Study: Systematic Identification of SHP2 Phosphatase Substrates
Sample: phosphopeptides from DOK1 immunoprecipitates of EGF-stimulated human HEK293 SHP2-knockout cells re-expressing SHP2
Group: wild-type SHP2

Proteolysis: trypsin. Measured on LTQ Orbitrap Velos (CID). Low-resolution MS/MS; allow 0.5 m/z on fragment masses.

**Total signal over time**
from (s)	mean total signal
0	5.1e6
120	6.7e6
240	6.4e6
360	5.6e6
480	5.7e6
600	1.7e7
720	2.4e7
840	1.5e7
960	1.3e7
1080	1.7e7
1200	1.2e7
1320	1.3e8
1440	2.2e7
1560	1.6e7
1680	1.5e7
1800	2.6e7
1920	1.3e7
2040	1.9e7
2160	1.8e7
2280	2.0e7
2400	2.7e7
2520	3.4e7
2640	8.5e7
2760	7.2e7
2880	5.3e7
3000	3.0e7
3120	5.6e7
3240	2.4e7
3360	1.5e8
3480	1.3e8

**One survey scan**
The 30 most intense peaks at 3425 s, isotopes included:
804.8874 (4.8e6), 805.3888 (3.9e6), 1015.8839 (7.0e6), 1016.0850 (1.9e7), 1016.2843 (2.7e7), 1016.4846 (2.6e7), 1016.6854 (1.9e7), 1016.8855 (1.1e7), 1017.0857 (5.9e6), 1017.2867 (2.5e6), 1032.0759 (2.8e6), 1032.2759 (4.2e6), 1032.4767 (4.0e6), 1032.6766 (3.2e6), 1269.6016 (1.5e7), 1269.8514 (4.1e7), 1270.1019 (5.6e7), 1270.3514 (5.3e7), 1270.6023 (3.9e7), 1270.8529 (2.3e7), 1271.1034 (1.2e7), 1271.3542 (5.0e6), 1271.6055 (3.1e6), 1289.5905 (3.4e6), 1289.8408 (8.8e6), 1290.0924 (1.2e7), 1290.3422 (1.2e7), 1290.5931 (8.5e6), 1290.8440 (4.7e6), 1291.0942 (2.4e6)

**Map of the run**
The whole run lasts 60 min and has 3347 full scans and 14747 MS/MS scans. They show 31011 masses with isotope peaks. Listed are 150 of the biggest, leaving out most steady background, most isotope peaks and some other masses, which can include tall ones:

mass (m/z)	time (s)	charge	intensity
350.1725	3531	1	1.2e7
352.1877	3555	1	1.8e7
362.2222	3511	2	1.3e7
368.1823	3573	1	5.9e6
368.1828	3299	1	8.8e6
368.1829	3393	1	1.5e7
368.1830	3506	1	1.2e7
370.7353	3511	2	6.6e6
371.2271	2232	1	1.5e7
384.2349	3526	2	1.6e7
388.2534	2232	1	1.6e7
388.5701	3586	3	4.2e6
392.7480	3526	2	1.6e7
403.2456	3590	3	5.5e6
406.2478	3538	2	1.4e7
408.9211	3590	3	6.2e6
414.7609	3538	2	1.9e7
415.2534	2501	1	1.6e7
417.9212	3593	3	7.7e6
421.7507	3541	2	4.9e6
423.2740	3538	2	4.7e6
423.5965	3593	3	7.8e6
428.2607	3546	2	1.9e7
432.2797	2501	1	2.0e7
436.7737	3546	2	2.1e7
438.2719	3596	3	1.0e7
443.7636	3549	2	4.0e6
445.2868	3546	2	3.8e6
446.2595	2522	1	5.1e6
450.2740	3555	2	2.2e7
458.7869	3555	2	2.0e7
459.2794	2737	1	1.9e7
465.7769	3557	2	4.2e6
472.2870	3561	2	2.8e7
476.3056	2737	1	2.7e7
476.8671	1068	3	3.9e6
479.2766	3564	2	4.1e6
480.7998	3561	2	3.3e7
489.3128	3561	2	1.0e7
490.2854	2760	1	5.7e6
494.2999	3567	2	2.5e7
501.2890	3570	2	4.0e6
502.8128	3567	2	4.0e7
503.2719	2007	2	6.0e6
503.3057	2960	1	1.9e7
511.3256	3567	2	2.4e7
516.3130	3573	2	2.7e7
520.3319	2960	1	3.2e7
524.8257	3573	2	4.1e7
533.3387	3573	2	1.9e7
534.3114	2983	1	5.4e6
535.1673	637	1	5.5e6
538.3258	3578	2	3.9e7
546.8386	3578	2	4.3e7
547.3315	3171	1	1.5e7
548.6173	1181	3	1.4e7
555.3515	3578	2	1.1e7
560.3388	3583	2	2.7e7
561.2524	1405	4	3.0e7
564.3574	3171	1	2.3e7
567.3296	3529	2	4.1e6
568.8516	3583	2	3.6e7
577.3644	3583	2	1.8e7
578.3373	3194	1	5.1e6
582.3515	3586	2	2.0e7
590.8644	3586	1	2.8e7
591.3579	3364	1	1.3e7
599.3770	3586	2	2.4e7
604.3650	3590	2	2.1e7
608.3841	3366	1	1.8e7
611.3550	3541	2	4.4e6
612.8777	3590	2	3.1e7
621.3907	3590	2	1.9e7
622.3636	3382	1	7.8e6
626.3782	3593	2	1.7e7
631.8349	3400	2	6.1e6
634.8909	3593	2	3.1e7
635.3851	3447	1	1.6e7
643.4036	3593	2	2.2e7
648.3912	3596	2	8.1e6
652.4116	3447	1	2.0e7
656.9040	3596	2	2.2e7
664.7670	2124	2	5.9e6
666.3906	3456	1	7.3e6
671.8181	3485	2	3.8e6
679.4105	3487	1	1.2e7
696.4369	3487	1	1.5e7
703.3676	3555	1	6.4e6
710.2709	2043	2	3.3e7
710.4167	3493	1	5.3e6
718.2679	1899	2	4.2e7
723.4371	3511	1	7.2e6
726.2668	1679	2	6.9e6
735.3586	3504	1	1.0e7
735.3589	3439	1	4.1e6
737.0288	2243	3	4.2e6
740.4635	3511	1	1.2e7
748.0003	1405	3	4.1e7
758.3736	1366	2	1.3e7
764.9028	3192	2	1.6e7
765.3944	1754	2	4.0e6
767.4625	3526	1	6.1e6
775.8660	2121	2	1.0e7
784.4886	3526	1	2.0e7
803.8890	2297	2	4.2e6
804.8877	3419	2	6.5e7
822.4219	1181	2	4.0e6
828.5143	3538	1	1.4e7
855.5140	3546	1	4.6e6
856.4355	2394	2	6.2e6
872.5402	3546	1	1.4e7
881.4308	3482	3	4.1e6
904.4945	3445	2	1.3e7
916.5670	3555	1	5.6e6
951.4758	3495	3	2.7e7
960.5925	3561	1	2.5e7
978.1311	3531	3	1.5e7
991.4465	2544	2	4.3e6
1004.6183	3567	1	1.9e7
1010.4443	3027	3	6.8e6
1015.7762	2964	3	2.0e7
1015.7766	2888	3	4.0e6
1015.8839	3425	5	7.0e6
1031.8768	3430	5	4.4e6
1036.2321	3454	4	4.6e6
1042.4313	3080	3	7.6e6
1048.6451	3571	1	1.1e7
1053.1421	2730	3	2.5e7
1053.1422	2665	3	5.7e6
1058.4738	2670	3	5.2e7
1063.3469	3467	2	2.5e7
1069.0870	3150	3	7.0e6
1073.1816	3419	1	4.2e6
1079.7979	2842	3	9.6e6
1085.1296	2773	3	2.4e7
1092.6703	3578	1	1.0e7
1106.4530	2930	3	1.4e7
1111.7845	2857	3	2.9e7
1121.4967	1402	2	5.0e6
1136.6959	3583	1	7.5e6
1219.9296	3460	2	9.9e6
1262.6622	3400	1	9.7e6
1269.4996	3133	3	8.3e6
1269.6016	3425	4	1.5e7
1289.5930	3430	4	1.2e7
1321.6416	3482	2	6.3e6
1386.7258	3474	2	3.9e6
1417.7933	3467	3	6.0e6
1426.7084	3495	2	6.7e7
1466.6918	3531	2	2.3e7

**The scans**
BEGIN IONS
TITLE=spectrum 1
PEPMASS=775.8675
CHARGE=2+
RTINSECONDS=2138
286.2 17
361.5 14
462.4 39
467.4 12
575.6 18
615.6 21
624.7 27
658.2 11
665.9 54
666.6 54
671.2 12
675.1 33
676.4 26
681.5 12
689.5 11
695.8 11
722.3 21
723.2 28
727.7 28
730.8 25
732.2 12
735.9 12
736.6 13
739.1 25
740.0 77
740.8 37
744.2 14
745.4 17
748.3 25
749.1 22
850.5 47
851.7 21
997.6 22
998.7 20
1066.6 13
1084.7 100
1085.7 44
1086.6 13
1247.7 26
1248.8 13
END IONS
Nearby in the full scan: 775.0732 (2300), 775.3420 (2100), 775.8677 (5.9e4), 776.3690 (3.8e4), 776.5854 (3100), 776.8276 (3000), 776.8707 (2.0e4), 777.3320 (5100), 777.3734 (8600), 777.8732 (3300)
Explained peaks: 462.4: y4; 575.6: y5; 676.4: y6; 850.5: y8; 997.6: y9; 1084.7: y10; 1247.7: y11; 675.1: y12++; 745.4: y7-H2O; 1066.6: y10-H2O; 665.9: y12-H2O++; 286.2: b3-H2O; 851.7: y8 isotope; 1085.7: y10 isotope; 1248.8: y11 isotope
Candidates:
* DSTYSM(ox)SSTLTLTK | very high, 99%

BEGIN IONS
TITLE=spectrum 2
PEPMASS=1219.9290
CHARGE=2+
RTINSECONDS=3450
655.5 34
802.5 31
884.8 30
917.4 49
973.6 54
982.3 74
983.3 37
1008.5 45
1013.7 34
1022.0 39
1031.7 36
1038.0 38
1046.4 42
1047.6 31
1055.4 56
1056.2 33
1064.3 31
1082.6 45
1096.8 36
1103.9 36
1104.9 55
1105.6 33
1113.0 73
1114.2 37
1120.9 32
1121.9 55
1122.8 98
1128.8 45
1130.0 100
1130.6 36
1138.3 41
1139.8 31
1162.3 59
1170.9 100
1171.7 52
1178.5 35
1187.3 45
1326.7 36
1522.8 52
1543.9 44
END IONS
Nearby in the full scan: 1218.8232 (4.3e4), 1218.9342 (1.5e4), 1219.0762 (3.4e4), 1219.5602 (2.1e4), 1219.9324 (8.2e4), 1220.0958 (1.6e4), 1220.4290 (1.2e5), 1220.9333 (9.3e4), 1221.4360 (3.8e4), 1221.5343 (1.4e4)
Explained peaks: 655.5: y6; 802.5: y7; 917.4: y8; 1046.4: y9; 982.3: b8; 1170.9: prec-H3PO4++; 983.3: b8 isotope; 1047.6: y9 isotope
Candidates:
* VEAKEES(ph)EES(ph)DEDM(ox)GFGLFD | high, 90%
From: Putative ribosomal protein uL10-like (RPLP0P6, Q8NHW5) (or a close relative)

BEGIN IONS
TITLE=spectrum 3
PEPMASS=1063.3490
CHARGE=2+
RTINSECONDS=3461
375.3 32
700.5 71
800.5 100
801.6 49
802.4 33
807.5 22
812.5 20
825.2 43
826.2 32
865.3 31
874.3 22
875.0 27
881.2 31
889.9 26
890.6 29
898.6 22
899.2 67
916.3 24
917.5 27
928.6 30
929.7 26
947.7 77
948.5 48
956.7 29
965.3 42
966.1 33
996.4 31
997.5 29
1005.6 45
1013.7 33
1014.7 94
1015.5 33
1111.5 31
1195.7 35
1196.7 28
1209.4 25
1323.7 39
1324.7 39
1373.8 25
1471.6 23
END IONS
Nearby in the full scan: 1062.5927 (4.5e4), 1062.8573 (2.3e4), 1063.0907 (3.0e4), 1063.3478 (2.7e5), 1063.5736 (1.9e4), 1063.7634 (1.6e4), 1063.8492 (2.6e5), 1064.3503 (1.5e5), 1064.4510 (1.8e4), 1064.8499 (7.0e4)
Explained peaks: 917.5: y8; 812.5: b6; 1209.4: b9; 1471.6: b11; 881.2: b7-H3PO4; 996.4: b8-H3PO4; 874.3: b15-H3PO4++; 947.7: b16-H3PO4++; 1014.7: prec-H3PO4++
Candidates:
* KEES(ph)EES(ph)DDDM(ox)GFGLFD | high, 90%
From: Large ribosomal subunit protein P2 (RPLP2, P05387) (or a close relative)

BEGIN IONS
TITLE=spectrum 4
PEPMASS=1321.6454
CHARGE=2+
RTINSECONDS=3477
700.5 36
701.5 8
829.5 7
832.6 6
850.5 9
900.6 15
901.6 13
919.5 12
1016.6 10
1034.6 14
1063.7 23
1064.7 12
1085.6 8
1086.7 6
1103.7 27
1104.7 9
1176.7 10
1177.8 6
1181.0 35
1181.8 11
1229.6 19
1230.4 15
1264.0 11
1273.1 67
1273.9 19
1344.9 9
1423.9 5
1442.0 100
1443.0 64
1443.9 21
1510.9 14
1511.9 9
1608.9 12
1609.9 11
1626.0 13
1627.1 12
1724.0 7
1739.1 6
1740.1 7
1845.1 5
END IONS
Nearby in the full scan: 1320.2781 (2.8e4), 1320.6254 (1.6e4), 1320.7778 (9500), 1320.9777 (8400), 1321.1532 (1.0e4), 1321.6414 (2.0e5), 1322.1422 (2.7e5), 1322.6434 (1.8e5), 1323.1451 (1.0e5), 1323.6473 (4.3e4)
Explained peaks: 700.5: y6; 829.5: y7; 900.6: y8; 1063.7: y9; 1176.7: y10; 1344.9: y12; 1442.0: y13; 1608.9: y14; 1724.0: y15; 919.5: b9; 1034.6: b10; 1423.9: y13-H2O; 1510.9: y14-H3PO4; 1626.0: y15-H3PO4; 1739.1: y16-H3PO4; 1016.6: b10-H2O; 1103.7: b11-H3PO4; 1845.1: b18-H3PO4; 1181.0: y21++ or y22-H3PO4++; 1273.1: prec-H3PO4++; 701.5: y6 isotope; 1064.7: y9 isotope; 1104.7: b11-H3PO4 isotope; 1177.8: y10 isotope; 1443.0: y13 isotope; 1511.9: y14-H3PO4 isotope; 1609.9: y14 isotope; 1627.1: y15-H3PO4 isotope; 1740.1: y16-H3PO4 isotope
Candidates:
* SPPGPQELLDS(ph)PPALYAEPLDSLR | very high, 98%
From: Docking protein 1 (DOK1, Q99704)

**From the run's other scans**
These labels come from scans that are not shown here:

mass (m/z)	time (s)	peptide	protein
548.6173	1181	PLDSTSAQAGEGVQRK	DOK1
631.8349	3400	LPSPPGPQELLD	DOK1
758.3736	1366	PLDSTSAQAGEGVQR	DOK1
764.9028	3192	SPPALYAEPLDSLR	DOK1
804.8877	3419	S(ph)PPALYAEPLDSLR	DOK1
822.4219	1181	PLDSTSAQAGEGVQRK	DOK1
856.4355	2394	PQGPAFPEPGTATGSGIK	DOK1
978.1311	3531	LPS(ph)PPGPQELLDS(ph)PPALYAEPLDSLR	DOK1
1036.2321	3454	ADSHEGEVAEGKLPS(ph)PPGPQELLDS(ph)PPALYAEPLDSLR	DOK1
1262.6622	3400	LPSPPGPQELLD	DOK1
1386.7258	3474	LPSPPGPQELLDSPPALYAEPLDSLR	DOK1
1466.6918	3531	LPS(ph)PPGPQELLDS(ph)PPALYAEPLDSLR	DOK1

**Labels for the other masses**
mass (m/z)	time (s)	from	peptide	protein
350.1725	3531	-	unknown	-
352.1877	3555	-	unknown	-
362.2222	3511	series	likely a PEG-type polymer or detergent, in a series 44.026 Da apart in neutral mass	-
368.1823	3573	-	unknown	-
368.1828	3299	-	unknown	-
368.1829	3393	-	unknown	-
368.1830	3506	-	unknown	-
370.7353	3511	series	likely a PEG-type polymer or detergent, in a series 44.026 Da apart in neutral mass	-
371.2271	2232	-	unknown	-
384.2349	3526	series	likely a PEG-type polymer or detergent, in a series 44.026 Da apart in neutral mass	-
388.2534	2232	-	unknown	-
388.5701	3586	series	likely a PEG-type polymer or detergent, in a series 44.026 Da apart in neutral mass	-
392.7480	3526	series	likely a PEG-type polymer or detergent, in a series 44.026 Da apart in neutral mass	-
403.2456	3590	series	likely a PEG-type polymer or detergent, in a series 44.026 Da apart in neutral mass	-
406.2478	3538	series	likely a PEG-type polymer or detergent, in a series 44.026 Da apart in neutral mass	-
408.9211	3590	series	likely a PEG-type polymer or detergent, in a series 44.026 Da apart in neutral mass	-
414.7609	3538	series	likely a PEG-type polymer or detergent, in a series 44.026 Da apart in neutral mass	-
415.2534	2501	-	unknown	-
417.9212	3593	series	likely a PEG-type polymer or detergent, in a series 44.026 Da apart in neutral mass	-
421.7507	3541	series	likely a PEG-type polymer or detergent, in a series 44.026 Da apart in neutral mass	-
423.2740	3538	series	likely a PEG-type polymer or detergent, in a series 44.026 Da apart in neutral mass	-
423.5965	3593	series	likely a PEG-type polymer or detergent, in a series 44.026 Da apart in neutral mass	-
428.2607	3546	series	likely a PEG-type polymer or detergent, in a series 44.026 Da apart in neutral mass	-
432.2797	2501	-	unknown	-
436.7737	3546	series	likely a PEG-type polymer or detergent, in a series 44.026 Da apart in neutral mass	-
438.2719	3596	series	likely a PEG-type polymer or detergent, in a series 44.026 Da apart in neutral mass	-
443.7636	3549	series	likely a PEG-type polymer or detergent, in a series 44.026 Da apart in neutral mass	-
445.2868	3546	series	likely a PEG-type polymer or detergent, in a series 44.026 Da apart in neutral mass	-
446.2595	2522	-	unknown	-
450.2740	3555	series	likely a PEG-type polymer or detergent, in a series 44.026 Da apart in neutral mass	-
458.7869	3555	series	likely a PEG-type polymer or detergent, in a series 44.026 Da apart in neutral mass	-
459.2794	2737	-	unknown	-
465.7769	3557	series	likely a PEG-type polymer or detergent, in a series 44.026 Da apart in neutral mass	-
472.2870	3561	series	likely a PEG-type polymer or detergent, in a series 44.026 Da apart in neutral mass	-
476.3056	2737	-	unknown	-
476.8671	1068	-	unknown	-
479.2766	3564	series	likely a PEG-type polymer or detergent, in a series 44.026 Da apart in neutral mass	-
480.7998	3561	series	likely a PEG-type polymer or detergent, in a series 44.026 Da apart in neutral mass	-
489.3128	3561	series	likely a PEG-type polymer or detergent, in a series 44.026 Da apart in neutral mass	-
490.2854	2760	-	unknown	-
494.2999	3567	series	likely a PEG-type polymer or detergent, in a series 44.026 Da apart in neutral mass	-
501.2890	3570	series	likely a PEG-type polymer or detergent, in a series 44.026 Da apart in neutral mass	-
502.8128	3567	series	likely a PEG-type polymer or detergent, in a series 44.026 Da apart in neutral mass	-
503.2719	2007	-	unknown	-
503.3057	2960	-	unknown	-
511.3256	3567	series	likely a PEG-type polymer or detergent, in a series 44.026 Da apart in neutral mass	-
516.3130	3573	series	likely a PEG-type polymer or detergent, in a series 44.026 Da apart in neutral mass	-
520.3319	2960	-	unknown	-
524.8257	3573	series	likely a PEG-type polymer or detergent, in a series 44.026 Da apart in neutral mass	-
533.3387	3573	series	likely a PEG-type polymer or detergent, in a series 44.026 Da apart in neutral mass	-
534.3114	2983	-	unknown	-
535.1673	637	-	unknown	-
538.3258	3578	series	likely a PEG-type polymer or detergent, in a series 44.026 Da apart in neutral mass	-
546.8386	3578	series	likely a PEG-type polymer or detergent, in a series 44.026 Da apart in neutral mass	-
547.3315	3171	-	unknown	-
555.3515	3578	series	likely a PEG-type polymer or detergent, in a series 44.026 Da apart in neutral mass	-
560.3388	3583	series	likely a PEG-type polymer or detergent, in a series 44.026 Da apart in neutral mass	-
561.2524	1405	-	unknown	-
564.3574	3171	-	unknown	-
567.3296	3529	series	likely a PEG-type polymer or detergent, in a series 44.026 Da apart in neutral mass	-
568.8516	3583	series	likely a PEG-type polymer or detergent, in a series 44.026 Da apart in neutral mass	-
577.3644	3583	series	likely a PEG-type polymer or detergent, in a series 44.026 Da apart in neutral mass	-
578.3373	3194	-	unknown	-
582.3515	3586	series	likely a PEG-type polymer or detergent, in a series 44.026 Da apart in neutral mass	-
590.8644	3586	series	likely a PEG-type polymer or detergent, in a series 44.026 Da apart in neutral mass	-
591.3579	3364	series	likely a PEG-type polymer or detergent, in a series 44.026 Da apart in neutral mass	-
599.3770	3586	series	likely a PEG-type polymer or detergent, in a series 44.026 Da apart in neutral mass	-
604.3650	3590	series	likely a PEG-type polymer or detergent, in a series 44.026 Da apart in neutral mass	-
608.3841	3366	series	likely a PEG-type polymer or detergent, in a series 44.026 Da apart in neutral mass	-
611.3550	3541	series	likely a PEG-type polymer or detergent, in a series 44.026 Da apart in neutral mass	-
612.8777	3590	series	likely a PEG-type polymer or detergent, in a series 44.026 Da apart in neutral mass	-
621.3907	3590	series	likely a PEG-type polymer or detergent, in a series 44.026 Da apart in neutral mass	-
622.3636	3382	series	likely a PEG-type polymer or detergent, in a series 44.026 Da apart in neutral mass	-
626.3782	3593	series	likely a PEG-type polymer or detergent, in a series 44.026 Da apart in neutral mass	-
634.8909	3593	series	likely a PEG-type polymer or detergent, in a series 44.026 Da apart in neutral mass	-
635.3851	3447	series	likely a PEG-type polymer or detergent, in a series 44.026 Da apart in neutral mass	-
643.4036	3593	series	likely a PEG-type polymer or detergent, in a series 44.026 Da apart in neutral mass	-
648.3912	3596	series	likely a PEG-type polymer or detergent, in a series 44.026 Da apart in neutral mass	-
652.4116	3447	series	likely a PEG-type polymer or detergent, in a series 44.026 Da apart in neutral mass	-
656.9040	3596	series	likely a PEG-type polymer or detergent, in a series 44.026 Da apart in neutral mass	-
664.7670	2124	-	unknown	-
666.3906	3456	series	likely a PEG-type polymer or detergent, in a series 44.026 Da apart in neutral mass	-
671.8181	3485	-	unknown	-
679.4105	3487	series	likely a PEG-type polymer or detergent, in a series 44.026 Da apart in neutral mass	-
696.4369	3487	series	likely a PEG-type polymer or detergent, in a series 44.026 Da apart in neutral mass	-
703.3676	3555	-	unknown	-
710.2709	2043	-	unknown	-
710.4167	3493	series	likely a PEG-type polymer or detergent, in a series 44.026 Da apart in neutral mass	-
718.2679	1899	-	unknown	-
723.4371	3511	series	likely a PEG-type polymer or detergent, in a series 44.026 Da apart in neutral mass	-
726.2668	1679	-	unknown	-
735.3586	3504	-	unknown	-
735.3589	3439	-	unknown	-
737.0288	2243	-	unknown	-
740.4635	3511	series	likely a PEG-type polymer or detergent, in a series 44.026 Da apart in neutral mass	-
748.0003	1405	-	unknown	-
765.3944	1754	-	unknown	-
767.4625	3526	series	likely a PEG-type polymer or detergent, in a series 44.026 Da apart in neutral mass	-
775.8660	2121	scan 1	DSTYSM(ox)SSTLTLTK	-
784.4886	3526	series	likely a PEG-type polymer or detergent, in a series 44.026 Da apart in neutral mass	-
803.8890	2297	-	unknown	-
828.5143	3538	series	likely a PEG-type polymer or detergent, in a series 44.026 Da apart in neutral mass	-
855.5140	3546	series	likely a PEG-type polymer or detergent, in a series 44.026 Da apart in neutral mass	-
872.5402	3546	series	likely a PEG-type polymer or detergent, in a series 44.026 Da apart in neutral mass	-
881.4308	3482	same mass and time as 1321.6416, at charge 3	SPPGPQELLDS(ph)PPALYAEPLDSLR	DOK1
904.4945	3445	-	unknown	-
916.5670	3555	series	likely a PEG-type polymer or detergent, in a series 44.026 Da apart in neutral mass	-
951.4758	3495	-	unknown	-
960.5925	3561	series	likely a PEG-type polymer or detergent, in a series 44.026 Da apart in neutral mass	-
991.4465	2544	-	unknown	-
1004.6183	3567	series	likely a PEG-type polymer or detergent, in a series 44.026 Da apart in neutral mass	-
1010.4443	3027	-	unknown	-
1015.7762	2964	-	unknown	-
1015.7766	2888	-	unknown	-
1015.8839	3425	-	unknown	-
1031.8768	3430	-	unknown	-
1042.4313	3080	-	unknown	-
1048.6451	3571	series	likely a PEG-type polymer or detergent, in a series 44.026 Da apart in neutral mass	-
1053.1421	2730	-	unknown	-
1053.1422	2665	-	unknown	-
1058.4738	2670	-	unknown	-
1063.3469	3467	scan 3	KEES(ph)EES(ph)DDDM(ox)GFGLFD	RPLP2 (or a close relative)
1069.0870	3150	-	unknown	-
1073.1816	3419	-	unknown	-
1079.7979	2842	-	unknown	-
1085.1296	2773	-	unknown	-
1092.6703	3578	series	likely a PEG-type polymer or detergent, in a series 44.026 Da apart in neutral mass	-
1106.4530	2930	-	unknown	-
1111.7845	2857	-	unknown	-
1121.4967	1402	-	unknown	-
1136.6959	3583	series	likely a PEG-type polymer or detergent, in a series 44.026 Da apart in neutral mass	-
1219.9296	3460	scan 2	VEAKEES(ph)EES(ph)DEDM(ox)GFGLFD	RPLP0P6 (or a close relative)
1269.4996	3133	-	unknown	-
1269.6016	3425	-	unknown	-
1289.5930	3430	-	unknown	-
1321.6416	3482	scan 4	SPPGPQELLDS(ph)PPALYAEPLDSLR	DOK1
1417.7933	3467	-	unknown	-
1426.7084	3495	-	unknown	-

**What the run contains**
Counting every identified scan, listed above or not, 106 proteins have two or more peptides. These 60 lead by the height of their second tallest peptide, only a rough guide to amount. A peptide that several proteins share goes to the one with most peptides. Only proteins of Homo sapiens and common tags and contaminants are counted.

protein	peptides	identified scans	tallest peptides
Docking protein 1 (DOK1, Q99704)	54	159	6.5e7 1.8e7 1.4e7
Protease 1 (P15636, Achromobacter lyticus), a common contaminant	3	4	6.0e5 4.9e5 1.6e5
Double-strand break repair protein MRE11 (MRE11, P49959)	3	3	5.4e5 4.8e5 4.8e4
Heterogeneous nuclear ribonucleoproteins C1/C2 (HNRNPC, P07910)	13	19	5.3e5 3.7e5 3.4e5
Heat shock cognate 71 kDa protein (HSPA8, P11142)	10	10	3.3e5 3.3e5 1.1e5
Nectin-2 (NECTIN2, Q92692)	2	5	4.5e5 2.9e5
Bcl-2-associated transcription factor 1 (BCLAF1, Q9NYF8)	3	4	3.8e5 2.9e5 1.5e5
17S U2 SnRNP complex component HTATSF1 (HTATSF1, O43719)	5	6	5.7e5 2.5e5 1.2e5
Heat shock 70 kDa protein 1A (HSPA1A, P0DMV8)	11	14	2.8e5 2.4e5 1.9e5
Methylosome subunit pICln (CLNS1A, P54105)	2	2	3.0e5 2.2e5
Splicing factor 3A subunit 1 (SF3A1, Q15459)	2	2	3.0e5 2.1e5
RNA-binding protein 14 (RBM14, Q96PK6)	3	3	1.3e6 1.7e5 1.9e4
Ubiquitin carboxyl-terminal hydrolase 9X (USP9X, Q93008)	3	5	2.2e6 1.6e5 0
Zinc finger Ran-binding domain-containing protein 2 (ZRANB2, O95218)	2	2	1.5e5 1.5e5
Heterogeneous nuclear ribonucleoprotein H (HNRNPH1, P31943)	4	6	9.7e5 1.3e5 6.0e4
RNA-binding protein Raly (RALY, Q9UKM9)	2	2	2.3e5 1.3e5
Splicing factor, arginine/serine-rich 19 (SCAF1, Q9H7N4)	4	4	2.8e5 1.2e5 1.6e4
Protein TFG (TFG, Q92734)	4	7	1.4e5 1.1e5 6.2e4
D-3-phosphoglycerate dehydrogenase (PHGDH, O43175)	4	4	1.3e5 1.1e5 9.7e4
Proline-rich AKT1 substrate 1 (AKT1S1, Q96B36)	2	3	1.8e5 1.1e5
Heat shock protein HSP 90-alpha (HSP90AA1, P07900)	2	2	1.5e5 1.1e5
WASH complex subunit 2A (WASHC2A, Q641Q2) (or a close relative)	2	2	1.0e5 9.2e4
NAD-dependent protein deacetylase sirtuin-1 (SIRT1, Q96EB6)	3	3	3.2e5 8.6e4 3.9e4
PABIR family member 2 (PABIR2, Q7Z309)	4	7	2.9e6 8.0e4 4.6e4
Heterogeneous nuclear ribonucleoprotein A3 (HNRNPA3, P51991)	3	5	7.0e5 7.6e4 0
Cytoplasmic protein NCK2 (NCK2, O43639)	5	8	1.6e5 7.1e4 0
RNA-binding protein FUS (FUS, P35637)	3	3	3.5e5 7.1e4 2.4e4
Tuftelin-interacting protein 11 (TFIP11, Q9UBB9)	3	3	2.3e5 6.7e4 5.8e4
SWI/SNF-related matrix-associated actin-dependent regulator of chromatin subfamily A member 4 (SMARCA4, P51532)	2	2	1.6e5 6.4e4
Interleukin enhancer-binding factor 3 (ILF3, Q12906)	6	8	6.3e4 6.3e4 4.5e4
Tubulin alpha-1A chain (TUBA1A, Q71U36) (or a close relative)	3	3	7.4e4 6.3e4 5.3e4
Tubulin beta chain (TUBB, P07437)	2	2	6.8e4 6.3e4
Heterogeneous nuclear ribonucleoproteins A2/B1 (HNRNPA2B1, P22626)	5	8	3.0e5 5.9e4 3.7e4
RNA polymerase-associated protein LEO1 (LEO1, Q8WVC0)	3	3	6.0e4 5.4e4 2.7e4
TP53-binding protein 1 (TP53BP1, Q12888)	3	3	7.7e4 5.3e4 0
Midasin (MDN1, Q9NU22)	2	3	1.2e5 5.1e4
Nuclear autoantigen Sp-100 (SP100, P23497)	2	2	2.9e5 5.1e4
Tubulin beta-4B chain (TUBB4B, P68371) (or a close relative)	6	6	9.5e4 5.0e4 4.9e4
Microfibrillar-associated protein 1 (MFAP1, P55081)	4	4	1.6e5 5.0e4 4.2e4
Large ribosomal subunit protein P2 (RPLP2, P05387)	3	6	2.5e7 4.6e4 4.4e4
Trinucleotide repeat-containing gene 6C protein (TNRC6C, Q9HCJ0)	2	2	1.0e5 4.5e4
Mediator of DNA damage checkpoint protein 1 (MDC1, Q14676)	2	2	9.9e4 4.4e4
Actin, cytoplasmic 2 (ACTG1, P63261) (or a close relative)	4	4	6.7e4 4.2e4 3.0e4
Heterogeneous nuclear ribonucleoprotein U-like protein 1 (HNRNPUL1, Q9BUJ2)	4	4	1.1e5 4.2e4 3.1e4
Peroxiredoxin-1 (PRDX1, Q06830)	4	4	4.3e4 4.2e4 3.3e4
Splicing factor, proline- and glutamine-rich (SFPQ, P23246)	3	3	6.0e4 4.1e4 1.1e4
Endoplasmic reticulum chaperone BiP (HSPA5, P11021)	5	5	5.1e4 3.8e4 2.7e4
Heterogeneous nuclear ribonucleoprotein F (HNRNPF, P52597)	3	3	7.9e4 3.5e4 2.4e4
Protein CASC3 (CASC3, O15234)	2	2	2.4e5 3.4e4
Zinc finger MYM-type protein 4 (ZMYM4, Q5VZL5)	2	2	5.0e4 3.3e4
RNA-binding protein EWS (EWSR1, Q01844)	2	4	3.8e4 3.2e4
A-kinase anchor protein 8 (AKAP8, O43823)	3	3	5.7e4 2.8e4 2.2e4
Dedicator of cytokinesis protein 7 (DOCK7, Q96N67)	2	3	7.8e4 2.8e4
Partitioning defective 3 homolog (PARD3, Q8TEW0)	2	2	6.5e4 2.6e4
Spectrin beta chain, non-erythrocytic 1 (SPTBN1, Q01082)	2	2	5.6e4 2.6e4
Transcription intermediary factor 1-beta (TRIM28, Q13263)	3	3	2.6e5 2.5e4 0
Eukaryotic translation initiation factor 5B (EIF5B, O60841)	3	3	4.8e4 2.5e4 0
E3 SUMO-protein ligase RanBP2 (RANBP2, P49792)	2	2	2.7e4 2.5e4
Heterogeneous nuclear ribonucleoprotein M (HNRNPM, P52272)	2	2	1.0e5 2.5e4
General transcription factor 3C polypeptide 1 (GTF3C1, Q12789)	2	2	5.6e4 2.4e4